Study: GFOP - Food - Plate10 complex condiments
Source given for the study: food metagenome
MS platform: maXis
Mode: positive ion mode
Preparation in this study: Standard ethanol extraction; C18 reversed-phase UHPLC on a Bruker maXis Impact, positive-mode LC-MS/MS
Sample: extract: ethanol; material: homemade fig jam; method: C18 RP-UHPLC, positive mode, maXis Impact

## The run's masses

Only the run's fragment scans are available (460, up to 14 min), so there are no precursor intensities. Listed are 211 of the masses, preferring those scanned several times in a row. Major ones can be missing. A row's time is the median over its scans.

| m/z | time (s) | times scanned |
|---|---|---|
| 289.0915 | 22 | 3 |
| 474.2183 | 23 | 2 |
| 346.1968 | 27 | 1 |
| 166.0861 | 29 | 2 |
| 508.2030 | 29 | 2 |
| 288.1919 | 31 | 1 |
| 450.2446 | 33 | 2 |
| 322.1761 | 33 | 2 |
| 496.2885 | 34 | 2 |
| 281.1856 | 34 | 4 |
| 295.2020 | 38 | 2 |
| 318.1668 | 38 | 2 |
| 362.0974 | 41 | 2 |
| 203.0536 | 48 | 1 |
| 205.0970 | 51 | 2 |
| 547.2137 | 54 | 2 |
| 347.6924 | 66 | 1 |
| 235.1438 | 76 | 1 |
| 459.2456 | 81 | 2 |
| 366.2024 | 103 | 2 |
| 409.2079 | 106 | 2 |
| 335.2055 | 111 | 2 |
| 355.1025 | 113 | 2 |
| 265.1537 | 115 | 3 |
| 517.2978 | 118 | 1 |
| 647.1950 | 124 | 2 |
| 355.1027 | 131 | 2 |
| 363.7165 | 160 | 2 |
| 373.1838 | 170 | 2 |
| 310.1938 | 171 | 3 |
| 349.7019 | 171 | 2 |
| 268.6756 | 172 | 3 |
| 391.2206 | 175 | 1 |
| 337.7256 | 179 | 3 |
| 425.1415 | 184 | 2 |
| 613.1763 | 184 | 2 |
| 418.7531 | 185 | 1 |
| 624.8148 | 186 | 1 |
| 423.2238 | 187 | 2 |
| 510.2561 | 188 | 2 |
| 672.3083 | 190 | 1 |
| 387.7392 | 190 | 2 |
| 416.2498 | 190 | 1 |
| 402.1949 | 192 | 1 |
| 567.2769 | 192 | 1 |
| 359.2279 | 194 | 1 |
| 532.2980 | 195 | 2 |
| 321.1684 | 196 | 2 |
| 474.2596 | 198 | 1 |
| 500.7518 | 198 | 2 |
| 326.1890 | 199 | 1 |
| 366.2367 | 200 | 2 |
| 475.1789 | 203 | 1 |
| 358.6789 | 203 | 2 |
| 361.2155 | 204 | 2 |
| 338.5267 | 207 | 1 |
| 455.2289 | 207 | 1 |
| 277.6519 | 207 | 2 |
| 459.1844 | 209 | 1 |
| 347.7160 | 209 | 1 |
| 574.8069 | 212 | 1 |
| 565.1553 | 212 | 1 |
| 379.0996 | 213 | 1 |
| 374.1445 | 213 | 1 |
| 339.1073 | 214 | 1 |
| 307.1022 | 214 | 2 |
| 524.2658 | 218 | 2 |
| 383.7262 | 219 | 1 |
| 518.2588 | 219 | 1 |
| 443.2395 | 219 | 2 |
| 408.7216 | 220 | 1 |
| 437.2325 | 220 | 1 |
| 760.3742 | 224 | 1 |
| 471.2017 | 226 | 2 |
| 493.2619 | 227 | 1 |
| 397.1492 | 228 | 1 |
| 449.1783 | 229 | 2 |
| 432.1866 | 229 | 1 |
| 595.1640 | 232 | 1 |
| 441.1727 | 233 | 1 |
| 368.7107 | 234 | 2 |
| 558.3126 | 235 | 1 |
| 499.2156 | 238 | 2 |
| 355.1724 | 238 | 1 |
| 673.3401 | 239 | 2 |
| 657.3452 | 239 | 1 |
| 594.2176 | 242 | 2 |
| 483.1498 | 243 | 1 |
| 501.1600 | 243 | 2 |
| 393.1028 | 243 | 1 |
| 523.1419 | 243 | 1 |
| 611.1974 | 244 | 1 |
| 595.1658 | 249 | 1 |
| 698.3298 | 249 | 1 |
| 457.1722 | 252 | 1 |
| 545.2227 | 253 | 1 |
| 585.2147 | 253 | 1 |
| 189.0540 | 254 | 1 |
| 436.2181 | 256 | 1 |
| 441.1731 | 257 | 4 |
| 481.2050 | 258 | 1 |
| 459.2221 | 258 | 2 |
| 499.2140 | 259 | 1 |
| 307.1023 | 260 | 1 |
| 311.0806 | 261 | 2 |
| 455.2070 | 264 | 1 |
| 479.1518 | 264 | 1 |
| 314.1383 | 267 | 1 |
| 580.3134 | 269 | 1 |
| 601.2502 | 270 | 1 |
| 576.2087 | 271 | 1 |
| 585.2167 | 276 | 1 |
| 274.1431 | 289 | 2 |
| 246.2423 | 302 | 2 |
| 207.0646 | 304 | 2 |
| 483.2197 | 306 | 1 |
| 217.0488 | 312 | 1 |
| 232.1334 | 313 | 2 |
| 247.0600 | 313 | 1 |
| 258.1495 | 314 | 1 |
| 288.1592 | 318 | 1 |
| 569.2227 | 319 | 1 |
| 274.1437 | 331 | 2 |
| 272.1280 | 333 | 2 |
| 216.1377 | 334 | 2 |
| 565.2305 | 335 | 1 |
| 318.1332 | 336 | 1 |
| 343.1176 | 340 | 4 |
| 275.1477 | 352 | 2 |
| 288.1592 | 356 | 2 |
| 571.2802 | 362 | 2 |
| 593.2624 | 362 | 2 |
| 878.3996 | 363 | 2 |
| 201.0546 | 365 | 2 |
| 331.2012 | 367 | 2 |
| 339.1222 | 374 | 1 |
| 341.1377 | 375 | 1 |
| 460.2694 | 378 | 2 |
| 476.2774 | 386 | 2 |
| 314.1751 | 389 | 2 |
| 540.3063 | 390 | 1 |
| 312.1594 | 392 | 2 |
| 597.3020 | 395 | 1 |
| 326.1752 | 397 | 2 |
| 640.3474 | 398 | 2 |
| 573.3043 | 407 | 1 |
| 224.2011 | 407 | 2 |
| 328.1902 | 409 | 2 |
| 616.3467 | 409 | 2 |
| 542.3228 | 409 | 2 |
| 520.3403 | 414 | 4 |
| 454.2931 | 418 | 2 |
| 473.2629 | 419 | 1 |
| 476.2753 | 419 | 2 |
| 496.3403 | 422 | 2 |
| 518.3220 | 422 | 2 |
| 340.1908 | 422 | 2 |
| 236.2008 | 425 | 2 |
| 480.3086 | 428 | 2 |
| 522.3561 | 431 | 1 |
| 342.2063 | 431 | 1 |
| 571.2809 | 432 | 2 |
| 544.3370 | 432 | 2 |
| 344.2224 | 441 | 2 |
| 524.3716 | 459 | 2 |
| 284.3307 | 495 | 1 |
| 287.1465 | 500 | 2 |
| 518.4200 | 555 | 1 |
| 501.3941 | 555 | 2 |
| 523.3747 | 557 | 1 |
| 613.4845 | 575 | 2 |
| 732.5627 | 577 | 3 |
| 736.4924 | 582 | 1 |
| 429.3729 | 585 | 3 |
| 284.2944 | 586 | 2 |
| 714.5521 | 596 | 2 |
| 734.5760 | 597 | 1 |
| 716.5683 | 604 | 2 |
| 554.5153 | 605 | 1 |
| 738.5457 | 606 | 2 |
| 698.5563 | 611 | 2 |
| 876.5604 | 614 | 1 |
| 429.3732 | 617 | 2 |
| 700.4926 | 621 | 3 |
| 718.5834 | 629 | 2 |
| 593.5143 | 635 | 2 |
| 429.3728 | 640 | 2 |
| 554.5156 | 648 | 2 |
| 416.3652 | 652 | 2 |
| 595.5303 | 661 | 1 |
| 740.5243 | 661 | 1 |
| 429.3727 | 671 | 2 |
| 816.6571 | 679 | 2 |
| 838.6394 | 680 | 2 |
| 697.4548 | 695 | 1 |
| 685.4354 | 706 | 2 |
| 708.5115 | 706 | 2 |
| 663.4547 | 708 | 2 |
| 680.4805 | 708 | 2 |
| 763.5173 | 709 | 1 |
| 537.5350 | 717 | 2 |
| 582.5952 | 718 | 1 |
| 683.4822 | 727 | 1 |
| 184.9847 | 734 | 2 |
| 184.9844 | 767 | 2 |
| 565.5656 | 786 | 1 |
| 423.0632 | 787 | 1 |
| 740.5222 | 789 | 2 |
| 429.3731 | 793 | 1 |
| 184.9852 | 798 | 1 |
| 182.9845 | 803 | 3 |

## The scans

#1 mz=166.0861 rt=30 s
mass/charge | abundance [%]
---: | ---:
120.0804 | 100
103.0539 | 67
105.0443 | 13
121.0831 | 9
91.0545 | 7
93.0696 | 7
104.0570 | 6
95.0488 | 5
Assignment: Neutral formula C9H11NO2 ([M+H]+); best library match Phenylalanine, SMILES NC(Cc1ccccc1)C(=O)O. (Organic acids and derivatives > Carboxylic acids and derivatives).
Fragment ions:
91.0545: C7H7+ benzyl/tropylium
93.0696: C7H9+ from *Cc1ccccc1
95.0488: C6H7O+ (loss of C3H5NO)
103.0539: C8H7+ (loss of CH5NO2)
120.0804: C8H10N+ phenylalanine immonium

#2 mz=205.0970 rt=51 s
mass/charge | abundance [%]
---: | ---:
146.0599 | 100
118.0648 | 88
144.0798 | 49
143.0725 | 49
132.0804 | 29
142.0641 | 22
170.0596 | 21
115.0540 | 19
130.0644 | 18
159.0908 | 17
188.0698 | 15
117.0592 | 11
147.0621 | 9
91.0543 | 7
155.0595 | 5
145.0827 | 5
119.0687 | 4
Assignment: Tryptophan, C11H12N2O2, [M+H]+, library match (level 2). SMILES [nH]1cc(CC(N)C(=O)O)c2ccccc12. Class: Organoheterocyclic compounds / Indoles and derivatives.
Fragment ions:
91.0543: C7H7+
115.0540: C9H7+ (loss of C2H6N2O2)
118.0648: C8H8N+ from *c1c[nH]c2ccccc12
130.0644: C9H8N+ indolylmethyl (quinolinium)
132.0804: C9H10N+ from *Cc1c[nH]c2ccccc12
142.0641: C10H8N+ (loss of CH5NO2)
143.0725: C10H9N+•
144.0798: C10H10N+ (loss of CH3NO2)
146.0599: C9H8NO+ (loss of C2H5NO)
159.0908: C10H11N2+ tryptophan immonium
170.0596: C11H8NO+ (loss of H2O + NH3)
188.0698: C11H10NO2+ (loss of NH3)

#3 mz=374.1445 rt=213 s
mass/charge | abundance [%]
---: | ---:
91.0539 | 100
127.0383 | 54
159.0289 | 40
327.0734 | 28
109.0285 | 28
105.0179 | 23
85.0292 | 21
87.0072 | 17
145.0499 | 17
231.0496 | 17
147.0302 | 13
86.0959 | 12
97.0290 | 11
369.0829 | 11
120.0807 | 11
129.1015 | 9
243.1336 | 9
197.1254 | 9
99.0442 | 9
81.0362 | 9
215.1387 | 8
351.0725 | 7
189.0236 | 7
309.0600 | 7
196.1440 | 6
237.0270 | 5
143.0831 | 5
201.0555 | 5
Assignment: Tentatively O=C(O)CC(=O)OCC1OC(OCc2ccccc2)C(O)C(O)C1O or a related isomer (C16H20O9, [M+NH4]+).
Fragment ions:
87.0072: C3H3O3+
91.0539: C7H7+
97.0290: C5H5O2+
99.0442: C5H7O2+
105.0179: C3H5O4+
109.0285: C6H5O2+
127.0383: C6H7O3+
145.0499: C6H9O4+
159.0289: C6H7O5+
231.0496: C9H11O7+

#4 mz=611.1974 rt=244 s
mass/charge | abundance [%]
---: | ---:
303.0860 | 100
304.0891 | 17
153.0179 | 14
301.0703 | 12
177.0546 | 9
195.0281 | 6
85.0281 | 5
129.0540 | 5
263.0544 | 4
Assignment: Tentatively Hesperidin, COc1ccc(C2CC(=O)c3c(O)cc(OC4OC(COC5OC(C)C(O)C(O)C5O)C(O)C(O)C4O)cc3O2)cc1O or a related isomer (C28H34O15, [M+H]+). Class: Flavonoids.
Fragment ions:
85.0281: C4H5O2+
129.0540: C6H9O3+
153.0179: C7H5O4+
177.0546: C10H9O3+
195.0281: C9H7O5+
263.0544: C13H11O6+
301.0703: C16H13O6+
303.0860: C16H15O6+

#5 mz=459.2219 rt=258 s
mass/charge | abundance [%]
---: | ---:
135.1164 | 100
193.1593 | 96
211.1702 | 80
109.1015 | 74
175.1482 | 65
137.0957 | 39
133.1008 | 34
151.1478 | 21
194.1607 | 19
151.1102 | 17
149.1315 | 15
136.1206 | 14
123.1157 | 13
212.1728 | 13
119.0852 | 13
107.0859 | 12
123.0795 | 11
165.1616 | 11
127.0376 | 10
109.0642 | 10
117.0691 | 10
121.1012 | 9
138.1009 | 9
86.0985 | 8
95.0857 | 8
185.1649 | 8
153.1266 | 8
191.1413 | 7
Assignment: Tentatively CC1=CC(=O)CC(C)(C)C1CCC(C)OC1OC(COC(=O)CC(=O)O)C(O)C(O)C1O or a related isomer (C22H34O10, [M+H]+). Class: Fatty Acyls.
Fragment ions:
95.0857: C7H11+
107.0859: C8H11+
109.0642: C7H9O+
109.1015: C8H13+
117.0691: C9H9+
119.0852: C9H11+
121.1012: C9H13+
123.0795: C8H11O+
123.1157: C9H15+
133.1008: C10H13+
135.1164: C10H15+
137.0957: C9H13O+
149.1315: C11H17+
151.1478: C11H19+
153.1266: C10H17O+
175.1482: C13H19+
193.1593: C13H21O+

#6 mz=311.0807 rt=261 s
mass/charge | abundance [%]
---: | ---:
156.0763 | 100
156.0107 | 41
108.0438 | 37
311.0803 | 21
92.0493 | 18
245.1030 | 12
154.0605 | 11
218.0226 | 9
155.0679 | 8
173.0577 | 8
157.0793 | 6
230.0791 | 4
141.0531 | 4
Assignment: Likely Sulfadimethoxine, COc1cc(NS(=O)(=O)c2ccc(N)cc2)nc(OC)n1 (C12H14N4O4S, [M+H]+). Class: Benzene and substituted derivatives.
Possible structures for C12H14N4O4S [M+H]+ (probability):
Sulfadimethoxine, COc1cc(NS(=O)(=O)c2ccc(N)cc2)nc(OC)n1: 79%
sulphamoprine, COc1cc(OC)nc(NS(=O)(=O)c2ccc(N)cc2)n1: 9%
Sulfadoxine, COc1ncnc(NS(=O)(=O)c2ccc(N)cc2)c1OC: 5%
none of these: 7%
Fragment ions:
92.0493: C6H6N+ from *c1ccc(N)cc1
108.0438: C6H6NO+
154.0605: C6H8N3O2+ from *Nc1cc(OC)nc(OC)n1
156.0107: C6H6NO2S+ from *S(=O)(=O)c1ccc(N)cc1
156.0763: C6H10N3O2+ from *Nc1cc(OC)nc(OC)n1
218.0226: C6H8N3O4S+ from *S(=O)(=O)Nc1cc(OC)nc(OC)n1
245.1030: C12H13N4O2+ (loss of H2O2S)
311.0803: C12H15N4O4S+ (precursor)

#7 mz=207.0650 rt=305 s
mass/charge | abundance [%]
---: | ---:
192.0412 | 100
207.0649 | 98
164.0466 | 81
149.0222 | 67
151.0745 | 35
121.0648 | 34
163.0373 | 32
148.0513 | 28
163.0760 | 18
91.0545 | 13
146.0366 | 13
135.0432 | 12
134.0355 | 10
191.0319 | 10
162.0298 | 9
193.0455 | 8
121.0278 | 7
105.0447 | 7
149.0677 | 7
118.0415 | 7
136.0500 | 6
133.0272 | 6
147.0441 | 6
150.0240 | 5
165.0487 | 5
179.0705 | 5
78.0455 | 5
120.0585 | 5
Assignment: C11H10O4, seen as [M+H]+. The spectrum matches Citropten, COc1cc(OC)c2ccc(=O)oc2c1 (MSI level 2). (Phenylpropanoids and polyketides / Coumarins and derivatives).
Fragment ions:
121.0278: C7H5O2+ (loss of C4H6O2)
121.0648: C8H9O+ (loss of C3H2O3)
133.0272: C8H5O2+ (loss of C3H6O2)
134.0355: C8H6O2+•
135.0432: C8H7O2+ (loss of C3H4O2)
146.0366: C9H6O2+•
147.0441: C9H7O2+ (loss of C2H4O2)
148.0513: C9H8O2+•
149.0222: C8H5O3+ (loss of C3H6O)
151.0745: C9H11O2+ (loss of C2O2)
164.0466: C9H8O3+•
179.0705: C10H11O3+ (loss of CO)
192.0412: C10H8O4+•
207.0649: C11H11O4+ (precursor)

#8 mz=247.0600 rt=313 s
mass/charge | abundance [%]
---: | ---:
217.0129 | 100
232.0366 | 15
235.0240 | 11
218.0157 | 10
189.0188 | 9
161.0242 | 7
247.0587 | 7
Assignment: Neutral formula C13H10O5 ([M+H]+); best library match Isopimpinellin, SMILES c1cc2c(OC)c3ccc(=O)oc3c(OC)c2o1. Belongs to Phenylpropanoids and polyketides / Coumarins and derivatives.
Fragment ions:
232.0366: C12H8O5+•
247.0587: C13H11O5+ (precursor)

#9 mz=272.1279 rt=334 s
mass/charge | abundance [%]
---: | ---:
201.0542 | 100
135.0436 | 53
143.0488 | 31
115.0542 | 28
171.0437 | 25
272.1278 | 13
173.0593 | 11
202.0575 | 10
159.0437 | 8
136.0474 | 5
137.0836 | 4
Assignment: Putatively Piperyline (C16H17NO3, [M+H]+): O=C(C=CC=Cc1ccc2c(c1)OCO2)N1CCCC1. Class: Organoheterocyclic compounds > Benzodioxoles.
Fragment ions:
115.0542: C9H7+
135.0436: C8H7O2+
143.0488: C10H7O+
159.0437: C10H7O2+
171.0437: C11H7O2+
173.0593: C11H9O2+ from *C=CC=Cc1ccc2c(c1)OCO2
201.0542: C12H9O3+ from *C(=O)C=CC=Cc1ccc2c(c1)OCO2
272.1278: C16H18NO3+ (precursor)

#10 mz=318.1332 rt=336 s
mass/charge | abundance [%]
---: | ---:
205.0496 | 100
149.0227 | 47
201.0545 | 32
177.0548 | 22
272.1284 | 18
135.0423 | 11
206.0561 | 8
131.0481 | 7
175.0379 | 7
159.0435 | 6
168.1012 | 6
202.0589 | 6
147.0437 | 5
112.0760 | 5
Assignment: [M+H]+ of C17H19NO5; best candidate, uncertain: Piperodione, O=C(CCC(=O)c1ccc2c(c1)OCO2)C(=O)N1CCCCC1.
Possible structures for C17H19NO5 [M+H]+ (probability):
Piperodione, O=C(CCC(=O)c1ccc2c(c1)OCO2)C(=O)N1CCCCC1: 56%
CC(C)C(NC(=O)C=CC=Cc1ccc2c(c1)OCO2)C(=O)O: 3%
none of these: 41%
Fragment ions:
112.0760: C6H10NO+
131.0481: C9H7O+
147.0437: C9H7O2+
149.0227: C8H5O3+
159.0435: C10H7O2+
168.1012: C9H14NO2+
175.0379: C10H7O3+
177.0548: C10H9O3+
201.0545: C12H9O3+
205.0496: C11H9O4+
272.1284: C16H18NO3+ (loss of CH2O2)

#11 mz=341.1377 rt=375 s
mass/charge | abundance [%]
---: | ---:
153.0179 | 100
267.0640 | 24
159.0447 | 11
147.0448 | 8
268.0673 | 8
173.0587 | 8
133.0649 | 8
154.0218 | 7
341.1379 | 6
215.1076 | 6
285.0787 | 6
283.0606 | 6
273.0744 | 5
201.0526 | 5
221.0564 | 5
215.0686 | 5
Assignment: Likely CC(C)=CCc1cc(C2CC(=O)c3c(O)cc(O)cc3O2)ccc1O or a close isomer (C20H20O5, [M+H]+).
Possible structures for C20H20O5 [M+H]+ (probability):
CC(C)=CCc1cc(C2CC(=O)c3c(O)cc(O)cc3O2)ccc1O: 15%
none of these: 85%
Fragment ions:
133.0649: C9H9O+
153.0179: C7H5O4+
173.0587: C11H9O2+
215.0686: C13H11O3+
267.0640: C16H11O4+ (loss of C4H10O)
273.0744: C15H13O5+ (loss of C5H8)
283.0606: C16H11O5+ (loss of C4H10)
341.1379: C20H21O5+ (precursor)

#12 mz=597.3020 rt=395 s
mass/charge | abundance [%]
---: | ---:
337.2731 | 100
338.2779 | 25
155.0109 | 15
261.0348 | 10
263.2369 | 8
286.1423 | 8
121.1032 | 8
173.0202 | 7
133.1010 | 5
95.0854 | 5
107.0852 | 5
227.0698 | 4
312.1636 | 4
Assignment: A weak lead: LPI 18:2, C27H49O12P, [M+H]+.
Fragment ions:
95.0854: C7H11+
107.0852: C8H11+
133.1010: C10H13+
155.0109: C3H8O5P+
173.0202: C3H10O6P+
227.0698: C14H11O3+
263.2369: C18H31O+
337.2731: C21H37O3+

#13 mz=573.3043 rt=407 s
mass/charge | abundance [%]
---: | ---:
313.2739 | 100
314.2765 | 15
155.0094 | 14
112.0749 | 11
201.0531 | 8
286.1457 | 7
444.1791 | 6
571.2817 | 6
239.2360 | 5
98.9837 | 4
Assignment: Likely the lipid LPI 16:0 (C25H49O12P, [M+H]+).
Fragment ions:
98.9837: H4O4P+
155.0094: C3H8O5P+
201.0531: C12H9O3+
239.2360: C16H31O+
313.2739: C19H37O3+

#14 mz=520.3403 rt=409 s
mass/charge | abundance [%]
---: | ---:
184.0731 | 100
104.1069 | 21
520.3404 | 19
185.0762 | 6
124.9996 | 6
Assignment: lysophosphatidylcholine; LPC 18:2; C26H50NO7P; [M+H]+. Double-bond position and branching are not determined.
Fragment ions:
104.1069: C5H14NO+
124.9996: C2H6O4P+
184.0731: C5H15NO4P+
520.3404: C26H51NO7P+ (precursor)

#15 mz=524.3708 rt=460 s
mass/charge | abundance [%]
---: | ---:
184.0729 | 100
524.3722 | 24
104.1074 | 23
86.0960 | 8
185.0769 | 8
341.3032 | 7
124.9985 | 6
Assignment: [M+H]+ of LPC 18:0, C26H54NO7P (rule-based lipid annotation).
Fragment ions:
86.0960: C5H12N+
104.1074: C5H14NO+
184.0729: C5H15NO4P+
341.3032: C21H41O3+
524.3722: C26H55NO7P+ (precursor)

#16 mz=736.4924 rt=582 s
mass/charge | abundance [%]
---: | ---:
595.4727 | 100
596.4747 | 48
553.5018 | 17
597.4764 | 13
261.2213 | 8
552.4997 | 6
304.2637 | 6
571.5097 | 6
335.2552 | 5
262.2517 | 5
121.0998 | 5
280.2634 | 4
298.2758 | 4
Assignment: [M+H]+ of PE 36:6, C41H70NO8P (rule-based lipid annotation).
Fragment ions:
261.2213: C18H29O+
262.2517: C18H32N+
280.2634: C18H34NO+
304.2637: C20H34NO+
552.4997: C34H66NO4+
571.5097: C38H67O3+
595.4727: C39H63O4+

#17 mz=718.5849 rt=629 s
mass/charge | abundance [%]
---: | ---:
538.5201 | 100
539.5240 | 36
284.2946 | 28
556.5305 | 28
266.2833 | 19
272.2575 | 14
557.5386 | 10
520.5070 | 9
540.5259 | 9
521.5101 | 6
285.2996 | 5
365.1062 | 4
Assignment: Likely the lipid HexCer 34:0;O3 (C40H79NO9, [M+H]+).
Fragment ions:
266.2833: C18H36N+
272.2575: C16H34NO2+
284.2946: C18H38NO+
520.5070: C34H66NO2+
538.5201: C34H68NO3+
556.5305: C34H70NO4+

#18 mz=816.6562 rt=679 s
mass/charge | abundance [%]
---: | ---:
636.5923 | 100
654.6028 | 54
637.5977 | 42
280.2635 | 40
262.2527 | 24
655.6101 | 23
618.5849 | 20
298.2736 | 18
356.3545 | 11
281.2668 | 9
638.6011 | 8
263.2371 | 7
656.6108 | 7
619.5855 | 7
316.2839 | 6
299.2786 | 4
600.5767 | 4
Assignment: A weak lead: HexCer 40:1;O4, C46H89NO10, [M+H]+.
Fragment ions:
262.2527: C18H32N+
263.2371: C18H31O+
280.2635: C18H34NO+
298.2736: C18H36NO2+
316.2839: C18H38NO3+
636.5923: C40H78NO4+
654.6028: C40H80NO5+

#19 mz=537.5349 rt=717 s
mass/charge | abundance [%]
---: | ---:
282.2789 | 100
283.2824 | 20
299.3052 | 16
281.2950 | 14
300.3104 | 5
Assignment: Tentatively N-[2-(hexadecanoylamino)ethyl]hexadecanamide, CCCCCCCCCCCCCCCC(=O)NCCNC(=O)CCCCCCCCCCCCCCC or a related isomer (C34H68N2O2, [M+H]+). Class: Fatty Acyls.
Fragment ions:
281.2950: C18H37N2+
282.2789: C18H36NO+
299.3052: C18H39N2O+

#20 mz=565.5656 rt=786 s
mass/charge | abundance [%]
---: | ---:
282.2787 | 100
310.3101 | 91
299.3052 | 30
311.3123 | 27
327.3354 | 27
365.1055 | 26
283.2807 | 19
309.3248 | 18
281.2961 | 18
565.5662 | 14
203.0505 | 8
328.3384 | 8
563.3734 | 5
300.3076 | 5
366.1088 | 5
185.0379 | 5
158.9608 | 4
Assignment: Likely N-[2-(hexadecanoylamino)ethyl]octadecanamide, CCCCCCCCCCCCCCCCCC(=O)NCCNC(=O)CCCCCCCCCCCCCCC or a close isomer (C36H72N2O2, [M+H]+). Class: Fatty Acyls.
Fragment ions:
281.2961: C18H37N2+
282.2787: C18H36NO+
299.3052: C18H39N2O+
309.3248: C20H41N2+
310.3101: C20H40NO+
327.3354: C20H43N2O+
565.5662: C36H73N2O2+ (precursor)

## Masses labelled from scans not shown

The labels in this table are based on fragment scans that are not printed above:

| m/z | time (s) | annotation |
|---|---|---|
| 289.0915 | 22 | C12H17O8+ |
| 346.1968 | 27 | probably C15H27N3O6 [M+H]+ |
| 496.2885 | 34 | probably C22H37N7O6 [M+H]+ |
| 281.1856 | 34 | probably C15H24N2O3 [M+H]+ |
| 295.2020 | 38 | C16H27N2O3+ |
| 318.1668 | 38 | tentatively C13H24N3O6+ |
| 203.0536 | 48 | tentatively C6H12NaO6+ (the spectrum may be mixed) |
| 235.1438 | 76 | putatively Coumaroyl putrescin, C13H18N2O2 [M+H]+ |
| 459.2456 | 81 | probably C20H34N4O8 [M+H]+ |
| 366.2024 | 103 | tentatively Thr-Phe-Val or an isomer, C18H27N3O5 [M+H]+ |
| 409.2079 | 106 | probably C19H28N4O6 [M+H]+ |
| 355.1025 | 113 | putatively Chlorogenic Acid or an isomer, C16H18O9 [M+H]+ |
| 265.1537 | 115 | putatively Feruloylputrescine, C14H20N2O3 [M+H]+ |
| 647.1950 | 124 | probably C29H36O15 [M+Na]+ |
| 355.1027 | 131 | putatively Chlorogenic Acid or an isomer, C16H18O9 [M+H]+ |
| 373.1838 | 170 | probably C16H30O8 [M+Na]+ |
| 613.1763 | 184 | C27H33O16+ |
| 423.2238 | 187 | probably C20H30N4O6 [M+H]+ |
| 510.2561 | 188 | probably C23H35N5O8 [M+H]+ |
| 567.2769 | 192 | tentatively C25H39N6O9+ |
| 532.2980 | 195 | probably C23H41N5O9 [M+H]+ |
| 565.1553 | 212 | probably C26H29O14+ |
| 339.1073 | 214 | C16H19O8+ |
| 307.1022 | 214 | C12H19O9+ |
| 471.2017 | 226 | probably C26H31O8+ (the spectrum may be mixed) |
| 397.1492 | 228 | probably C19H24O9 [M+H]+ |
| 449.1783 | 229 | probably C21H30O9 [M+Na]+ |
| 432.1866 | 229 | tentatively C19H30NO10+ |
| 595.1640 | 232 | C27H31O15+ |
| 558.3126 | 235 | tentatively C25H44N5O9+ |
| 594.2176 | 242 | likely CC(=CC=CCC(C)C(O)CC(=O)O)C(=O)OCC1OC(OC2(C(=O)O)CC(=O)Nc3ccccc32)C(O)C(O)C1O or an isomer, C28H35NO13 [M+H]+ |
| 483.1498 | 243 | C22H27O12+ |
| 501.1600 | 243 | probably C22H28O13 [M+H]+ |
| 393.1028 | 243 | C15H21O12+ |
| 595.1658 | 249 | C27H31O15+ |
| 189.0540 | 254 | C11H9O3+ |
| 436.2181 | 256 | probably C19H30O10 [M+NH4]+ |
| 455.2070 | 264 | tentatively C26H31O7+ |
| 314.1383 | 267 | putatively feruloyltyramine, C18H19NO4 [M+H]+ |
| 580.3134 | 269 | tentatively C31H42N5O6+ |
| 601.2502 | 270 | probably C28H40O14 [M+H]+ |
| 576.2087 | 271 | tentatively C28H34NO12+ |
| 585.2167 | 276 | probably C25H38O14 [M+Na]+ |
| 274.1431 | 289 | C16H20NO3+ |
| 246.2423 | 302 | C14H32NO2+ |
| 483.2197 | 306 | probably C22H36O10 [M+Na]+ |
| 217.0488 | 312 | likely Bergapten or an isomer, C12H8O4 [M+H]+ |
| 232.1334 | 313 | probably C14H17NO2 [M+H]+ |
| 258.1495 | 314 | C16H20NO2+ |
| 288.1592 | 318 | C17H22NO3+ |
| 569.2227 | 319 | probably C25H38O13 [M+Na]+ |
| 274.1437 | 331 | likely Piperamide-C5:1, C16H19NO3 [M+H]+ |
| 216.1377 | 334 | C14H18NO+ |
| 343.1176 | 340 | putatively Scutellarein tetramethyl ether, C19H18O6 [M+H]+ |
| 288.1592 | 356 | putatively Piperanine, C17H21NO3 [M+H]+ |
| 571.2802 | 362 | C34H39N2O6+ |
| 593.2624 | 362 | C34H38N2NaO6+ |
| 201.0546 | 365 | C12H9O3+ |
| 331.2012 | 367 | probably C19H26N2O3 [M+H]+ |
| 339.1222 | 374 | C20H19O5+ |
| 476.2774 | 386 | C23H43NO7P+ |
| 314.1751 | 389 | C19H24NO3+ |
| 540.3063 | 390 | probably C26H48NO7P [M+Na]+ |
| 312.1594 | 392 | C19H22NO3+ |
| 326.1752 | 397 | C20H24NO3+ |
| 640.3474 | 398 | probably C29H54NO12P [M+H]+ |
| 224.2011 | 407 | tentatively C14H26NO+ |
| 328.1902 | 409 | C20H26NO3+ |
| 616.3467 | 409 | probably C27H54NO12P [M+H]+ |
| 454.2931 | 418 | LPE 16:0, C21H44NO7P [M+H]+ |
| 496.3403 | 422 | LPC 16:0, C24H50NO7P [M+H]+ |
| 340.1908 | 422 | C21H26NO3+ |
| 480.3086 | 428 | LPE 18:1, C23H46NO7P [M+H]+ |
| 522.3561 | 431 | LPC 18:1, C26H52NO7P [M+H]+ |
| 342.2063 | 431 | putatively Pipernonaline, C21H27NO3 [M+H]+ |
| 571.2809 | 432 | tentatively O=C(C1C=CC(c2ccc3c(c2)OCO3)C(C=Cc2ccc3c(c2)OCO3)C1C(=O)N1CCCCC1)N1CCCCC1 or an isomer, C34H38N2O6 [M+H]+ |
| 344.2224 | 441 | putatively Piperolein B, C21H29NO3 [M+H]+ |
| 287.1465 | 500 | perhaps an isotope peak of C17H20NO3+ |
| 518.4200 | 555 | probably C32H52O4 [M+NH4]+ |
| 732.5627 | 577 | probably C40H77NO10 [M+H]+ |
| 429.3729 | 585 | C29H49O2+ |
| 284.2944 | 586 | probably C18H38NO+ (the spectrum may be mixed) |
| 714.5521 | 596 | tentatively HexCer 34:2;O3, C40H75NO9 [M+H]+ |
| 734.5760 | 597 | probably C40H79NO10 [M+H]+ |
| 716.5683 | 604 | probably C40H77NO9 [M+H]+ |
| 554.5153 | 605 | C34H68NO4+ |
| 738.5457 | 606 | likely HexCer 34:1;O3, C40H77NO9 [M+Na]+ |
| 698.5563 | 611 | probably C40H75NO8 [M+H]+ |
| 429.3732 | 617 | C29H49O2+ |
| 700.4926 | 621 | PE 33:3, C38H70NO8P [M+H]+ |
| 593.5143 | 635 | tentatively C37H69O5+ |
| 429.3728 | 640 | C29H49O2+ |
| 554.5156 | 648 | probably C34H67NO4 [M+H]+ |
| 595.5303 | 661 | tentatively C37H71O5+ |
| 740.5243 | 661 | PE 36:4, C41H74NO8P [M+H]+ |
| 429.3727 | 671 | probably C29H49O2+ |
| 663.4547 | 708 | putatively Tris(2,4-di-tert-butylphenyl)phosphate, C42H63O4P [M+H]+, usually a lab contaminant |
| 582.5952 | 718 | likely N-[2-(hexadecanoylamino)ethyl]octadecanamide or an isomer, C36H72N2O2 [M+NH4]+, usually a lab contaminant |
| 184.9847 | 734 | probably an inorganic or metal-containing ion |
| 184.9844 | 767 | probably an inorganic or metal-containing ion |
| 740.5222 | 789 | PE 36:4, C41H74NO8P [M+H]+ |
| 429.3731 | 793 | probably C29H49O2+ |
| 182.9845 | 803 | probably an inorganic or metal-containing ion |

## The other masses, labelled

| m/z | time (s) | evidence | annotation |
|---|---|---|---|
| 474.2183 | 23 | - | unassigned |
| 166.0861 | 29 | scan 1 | putatively Phenylalanine, C9H11NO2 [M+H]+ |
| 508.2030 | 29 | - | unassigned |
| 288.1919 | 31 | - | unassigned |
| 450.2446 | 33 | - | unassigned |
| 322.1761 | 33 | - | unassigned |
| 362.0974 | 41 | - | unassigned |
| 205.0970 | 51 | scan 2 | putatively Tryptophan, C11H12N2O2 [M+H]+ |
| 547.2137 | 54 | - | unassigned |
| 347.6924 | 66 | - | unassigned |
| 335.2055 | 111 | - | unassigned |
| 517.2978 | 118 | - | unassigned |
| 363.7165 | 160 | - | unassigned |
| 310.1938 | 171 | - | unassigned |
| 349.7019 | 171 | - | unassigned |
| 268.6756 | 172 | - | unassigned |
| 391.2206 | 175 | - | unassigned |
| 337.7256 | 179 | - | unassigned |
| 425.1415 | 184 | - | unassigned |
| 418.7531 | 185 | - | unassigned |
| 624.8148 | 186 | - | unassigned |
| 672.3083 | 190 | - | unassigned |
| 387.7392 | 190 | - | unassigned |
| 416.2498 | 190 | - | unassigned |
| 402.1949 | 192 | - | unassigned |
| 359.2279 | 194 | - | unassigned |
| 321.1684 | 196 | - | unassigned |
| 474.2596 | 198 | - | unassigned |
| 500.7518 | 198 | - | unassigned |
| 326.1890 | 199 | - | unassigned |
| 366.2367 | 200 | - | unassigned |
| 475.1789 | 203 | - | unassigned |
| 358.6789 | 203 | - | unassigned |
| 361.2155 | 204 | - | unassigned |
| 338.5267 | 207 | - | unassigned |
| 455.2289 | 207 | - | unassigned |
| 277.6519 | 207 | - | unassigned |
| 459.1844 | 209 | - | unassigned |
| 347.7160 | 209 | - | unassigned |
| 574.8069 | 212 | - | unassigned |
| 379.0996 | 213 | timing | probably [M+Na]+ of the molecule that gives 374.1445 (tentatively O=C(O)CC(=O)OCC1OC(OCc2ccccc2)C(O)C(O)C1O or an isomer) |
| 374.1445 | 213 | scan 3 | tentatively O=C(O)CC(=O)OCC1OC(OCc2ccccc2)C(O)C(O)C1O or an isomer, C16H20O9 [M+NH4]+ |
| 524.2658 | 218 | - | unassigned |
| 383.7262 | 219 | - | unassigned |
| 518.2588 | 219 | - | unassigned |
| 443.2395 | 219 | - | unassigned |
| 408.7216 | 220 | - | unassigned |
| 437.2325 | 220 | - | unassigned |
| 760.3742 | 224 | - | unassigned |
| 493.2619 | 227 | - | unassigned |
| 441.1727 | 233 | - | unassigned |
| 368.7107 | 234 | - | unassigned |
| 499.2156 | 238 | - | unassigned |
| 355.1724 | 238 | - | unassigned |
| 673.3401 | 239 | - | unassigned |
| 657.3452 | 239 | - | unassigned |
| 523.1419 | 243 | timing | probably [M+Na]+ of the molecule that gives 501.1600 (C22H28O13) |
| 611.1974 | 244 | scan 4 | tentatively Hesperidin or an isomer, C28H34O15 [M+H]+ |
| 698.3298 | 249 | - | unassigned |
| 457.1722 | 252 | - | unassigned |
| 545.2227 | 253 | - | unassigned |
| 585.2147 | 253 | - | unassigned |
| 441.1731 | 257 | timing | probably [M+Na]+ of the molecule that gives 436.2181 (C19H30O10) |
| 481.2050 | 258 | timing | probably [M+Na]+ of the molecule that gives 459.2221 (C22H34O10) |
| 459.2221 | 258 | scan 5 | tentatively CC1=CC(=O)CC(C)(C)C1CCC(C)OC1OC(COC(=O)CC(=O)O)C(O)C(O)C1O or an isomer, C22H34O10 [M+H]+ |
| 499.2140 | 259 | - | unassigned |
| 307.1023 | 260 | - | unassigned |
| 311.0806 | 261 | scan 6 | likely Sulfadimethoxine, C12H14N4O4S [M+H]+, often an added standard |
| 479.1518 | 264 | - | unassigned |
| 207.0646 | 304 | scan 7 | putatively Citropten, C11H10O4 [M+H]+ |
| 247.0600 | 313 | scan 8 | putatively Isopimpinellin, C13H10O5 [M+H]+ |
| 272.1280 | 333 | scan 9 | putatively Piperyline, C16H17NO3 [M+H]+ |
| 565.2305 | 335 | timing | probably [2M+Na]+ of the molecule that gives 272.1280 (putatively Piperyline) |
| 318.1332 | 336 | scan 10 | tentatively Piperodione, C17H19NO5 [M+H]+ |
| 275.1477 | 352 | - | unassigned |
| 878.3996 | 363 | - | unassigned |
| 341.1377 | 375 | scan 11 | likely CC(C)=CCc1cc(C2CC(=O)c3c(O)cc(O)cc3O2)ccc1O or an isomer, C20H20O5 [M+H]+ |
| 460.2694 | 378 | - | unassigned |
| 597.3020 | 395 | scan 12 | tentatively LPI 18:2, C27H49O12P [M+H]+ |
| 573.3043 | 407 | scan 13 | likely LPI 16:0, C25H49O12P [M+H]+ |
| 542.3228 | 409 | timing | probably [M+Na]+ of the molecule that gives 520.3403 (LPC 18:2) |
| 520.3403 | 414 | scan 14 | LPC 18:2, C26H50NO7P [M+H]+ |
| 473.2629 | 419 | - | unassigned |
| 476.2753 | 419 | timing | probably [M+Na]+ of the molecule that gives 454.2931 (LPE 16:0) |
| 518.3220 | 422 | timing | probably [M+Na]+ of the molecule that gives 496.3403 (LPC 16:0) |
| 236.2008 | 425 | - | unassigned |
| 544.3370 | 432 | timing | probably [M+Na]+ of the molecule that gives 522.3561 (LPC 18:1) |
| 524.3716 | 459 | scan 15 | LPC 18:0, C26H54NO7P [M+H]+ |
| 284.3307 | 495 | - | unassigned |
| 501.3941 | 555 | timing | probably [M+H]+ of the molecule that gives 518.4200 (C32H52O4) |
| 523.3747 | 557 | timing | probably [M+Na]+ of the molecule that gives 518.4200 (C32H52O4) |
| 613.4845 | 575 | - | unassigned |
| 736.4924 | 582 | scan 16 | PE 36:6, C41H70NO8P [M+H]+ |
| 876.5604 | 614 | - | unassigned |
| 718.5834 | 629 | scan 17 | likely HexCer 34:0;O3, C40H79NO9 [M+H]+ |
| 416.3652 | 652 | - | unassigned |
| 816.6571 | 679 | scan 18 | tentatively HexCer 40:1;O4, C46H89NO10 [M+H]+ |
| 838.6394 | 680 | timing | probably [M+Na]+ of the molecule that gives 816.6571 (tentatively HexCer 40:1;O4) |
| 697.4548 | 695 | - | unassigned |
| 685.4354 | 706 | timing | probably [M+Na]+ of the molecule that gives 663.4547 (putatively Tris(2,4-di-tert-butylphenyl)phosphate), usually a lab contaminant |
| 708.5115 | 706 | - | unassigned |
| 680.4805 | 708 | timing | probably [M+NH4]+ of the molecule that gives 663.4547 (putatively Tris(2,4-di-tert-butylphenyl)phosphate), usually a lab contaminant |
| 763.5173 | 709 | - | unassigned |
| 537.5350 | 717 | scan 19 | tentatively N-[2-(hexadecanoylamino)ethyl]hexadecanamide or an isomer, C34H68N2O2 [M+H]+, usually a lab contaminant |
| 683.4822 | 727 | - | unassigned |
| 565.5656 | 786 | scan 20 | likely N-[2-(hexadecanoylamino)ethyl]octadecanamide or an isomer, C36H72N2O2 [M+H]+, usually a lab contaminant |
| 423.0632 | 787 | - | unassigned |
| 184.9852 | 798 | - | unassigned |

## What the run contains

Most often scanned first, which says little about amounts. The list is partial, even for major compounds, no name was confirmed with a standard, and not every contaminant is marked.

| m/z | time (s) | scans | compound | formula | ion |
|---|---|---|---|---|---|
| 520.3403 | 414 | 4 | LPC 18:2 | C26H50NO7P | [M+H]+ |
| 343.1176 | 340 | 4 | putatively Scutellarein tetramethyl ether | C19H18O6 | [M+H]+ |
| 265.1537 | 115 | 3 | putatively Feruloylputrescine | C14H20N2O3 | [M+H]+ |
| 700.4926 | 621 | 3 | PE 33:3 | C38H70NO8P | [M+H]+ |
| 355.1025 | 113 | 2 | putatively Chlorogenic Acid or an isomer | C16H18O9 | [M+H]+ |
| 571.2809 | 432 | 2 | tentatively O=C(C1C=CC(c2ccc3c(c2)OCO3)C(C=Cc2ccc3c(c2)OCO3)C1C(=O)N1CCCCC1)N1CCCCC1 or an isomer | C34H38N2O6 | [M+H]+ |
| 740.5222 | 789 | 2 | PE 36:4 | C41H74NO8P | [M+H]+ |
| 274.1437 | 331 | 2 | likely Piperamide-C5:1 | C16H19NO3 | [M+H]+ |
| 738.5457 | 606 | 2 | likely HexCer 34:1;O3 | C40H77NO9 | [M+Na]+ |
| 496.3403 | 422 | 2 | LPC 16:0 | C24H50NO7P | [M+H]+ |
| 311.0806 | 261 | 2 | likely Sulfadimethoxine, often an added standard | C12H14N4O4S | [M+H]+ |
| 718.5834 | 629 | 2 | likely HexCer 34:0;O3 | C40H79NO9 | [M+H]+ |
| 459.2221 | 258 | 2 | tentatively CC1=CC(=O)CC(C)(C)C1CCC(C)OC1OC(COC(=O)CC(=O)O)C(O)C(O)C1O or an isomer | C22H34O10 | [M+H]+ |
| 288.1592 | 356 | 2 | putatively Piperanine | C17H21NO3 | [M+H]+ |
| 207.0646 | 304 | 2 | putatively Citropten | C11H10O4 | [M+H]+ |
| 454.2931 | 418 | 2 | LPE 16:0 | C21H44NO7P | [M+H]+ |
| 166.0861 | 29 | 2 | putatively Phenylalanine | C9H11NO2 | [M+H]+ |
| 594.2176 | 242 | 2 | likely CC(=CC=CCC(C)C(O)CC(=O)O)C(=O)OCC1OC(OC2(C(=O)O)CC(=O)Nc3ccccc32)C(O)C(O)C1O or an isomer | C28H35NO13 | [M+H]+ |
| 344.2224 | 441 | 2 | putatively Piperolein B | C21H29NO3 | [M+H]+ |
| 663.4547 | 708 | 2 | putatively Tris(2,4-di-tert-butylphenyl)phosphate, usually a lab contaminant | C42H63O4P | [M+H]+ |
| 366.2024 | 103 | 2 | tentatively Thr-Phe-Val or an isomer | C18H27N3O5 | [M+H]+ |
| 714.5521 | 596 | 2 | tentatively HexCer 34:2;O3 | C40H75NO9 | [M+H]+ |
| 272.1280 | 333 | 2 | putatively Piperyline | C16H17NO3 | [M+H]+ |
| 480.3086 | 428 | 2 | LPE 18:1 | C23H46NO7P | [M+H]+ |
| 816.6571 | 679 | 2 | tentatively HexCer 40:1;O4 | C46H89NO10 | [M+H]+ |
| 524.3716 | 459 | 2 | LPC 18:0 | C26H54NO7P | [M+H]+ |
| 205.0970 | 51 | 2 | putatively Tryptophan | C11H12N2O2 | [M+H]+ |
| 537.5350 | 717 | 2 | tentatively N-[2-(hexadecanoylamino)ethyl]hexadecanamide or an isomer, usually a lab contaminant | C34H68N2O2 | [M+H]+ |
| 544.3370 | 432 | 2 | LPC 18:1 | C26H52NO7P | probably [M+Na]+ |
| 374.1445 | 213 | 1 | tentatively O=C(O)CC(=O)OCC1OC(OCc2ccccc2)C(O)C(O)C1O or an isomer | C16H20O9 | [M+NH4]+ |
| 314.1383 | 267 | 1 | putatively feruloyltyramine | C18H19NO4 | [M+H]+ |
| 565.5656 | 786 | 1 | likely N-[2-(hexadecanoylamino)ethyl]octadecanamide or an isomer, usually a lab contaminant | C36H72N2O2 | [M+H]+ |
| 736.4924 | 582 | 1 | PE 36:6 | C41H70NO8P | [M+H]+ |
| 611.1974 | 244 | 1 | tentatively Hesperidin or an isomer | C28H34O15 | [M+H]+ |
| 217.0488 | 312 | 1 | likely Bergapten or an isomer | C12H8O4 | [M+H]+ |
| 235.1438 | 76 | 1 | putatively Coumaroyl putrescin | C13H18N2O2 | [M+H]+ |
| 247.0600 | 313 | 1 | putatively Isopimpinellin | C13H10O5 | [M+H]+ |
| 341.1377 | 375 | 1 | likely CC(C)=CCc1cc(C2CC(=O)c3c(O)cc(O)cc3O2)ccc1O or an isomer | C20H20O5 | [M+H]+ |
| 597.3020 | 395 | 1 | tentatively LPI 18:2 | C27H49O12P | [M+H]+ |
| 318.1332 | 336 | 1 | tentatively Piperodione | C17H19NO5 | [M+H]+ |
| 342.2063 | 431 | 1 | putatively Pipernonaline | C21H27NO3 | [M+H]+ |
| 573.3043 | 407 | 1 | likely LPI 16:0 | C25H49O12P | [M+H]+ |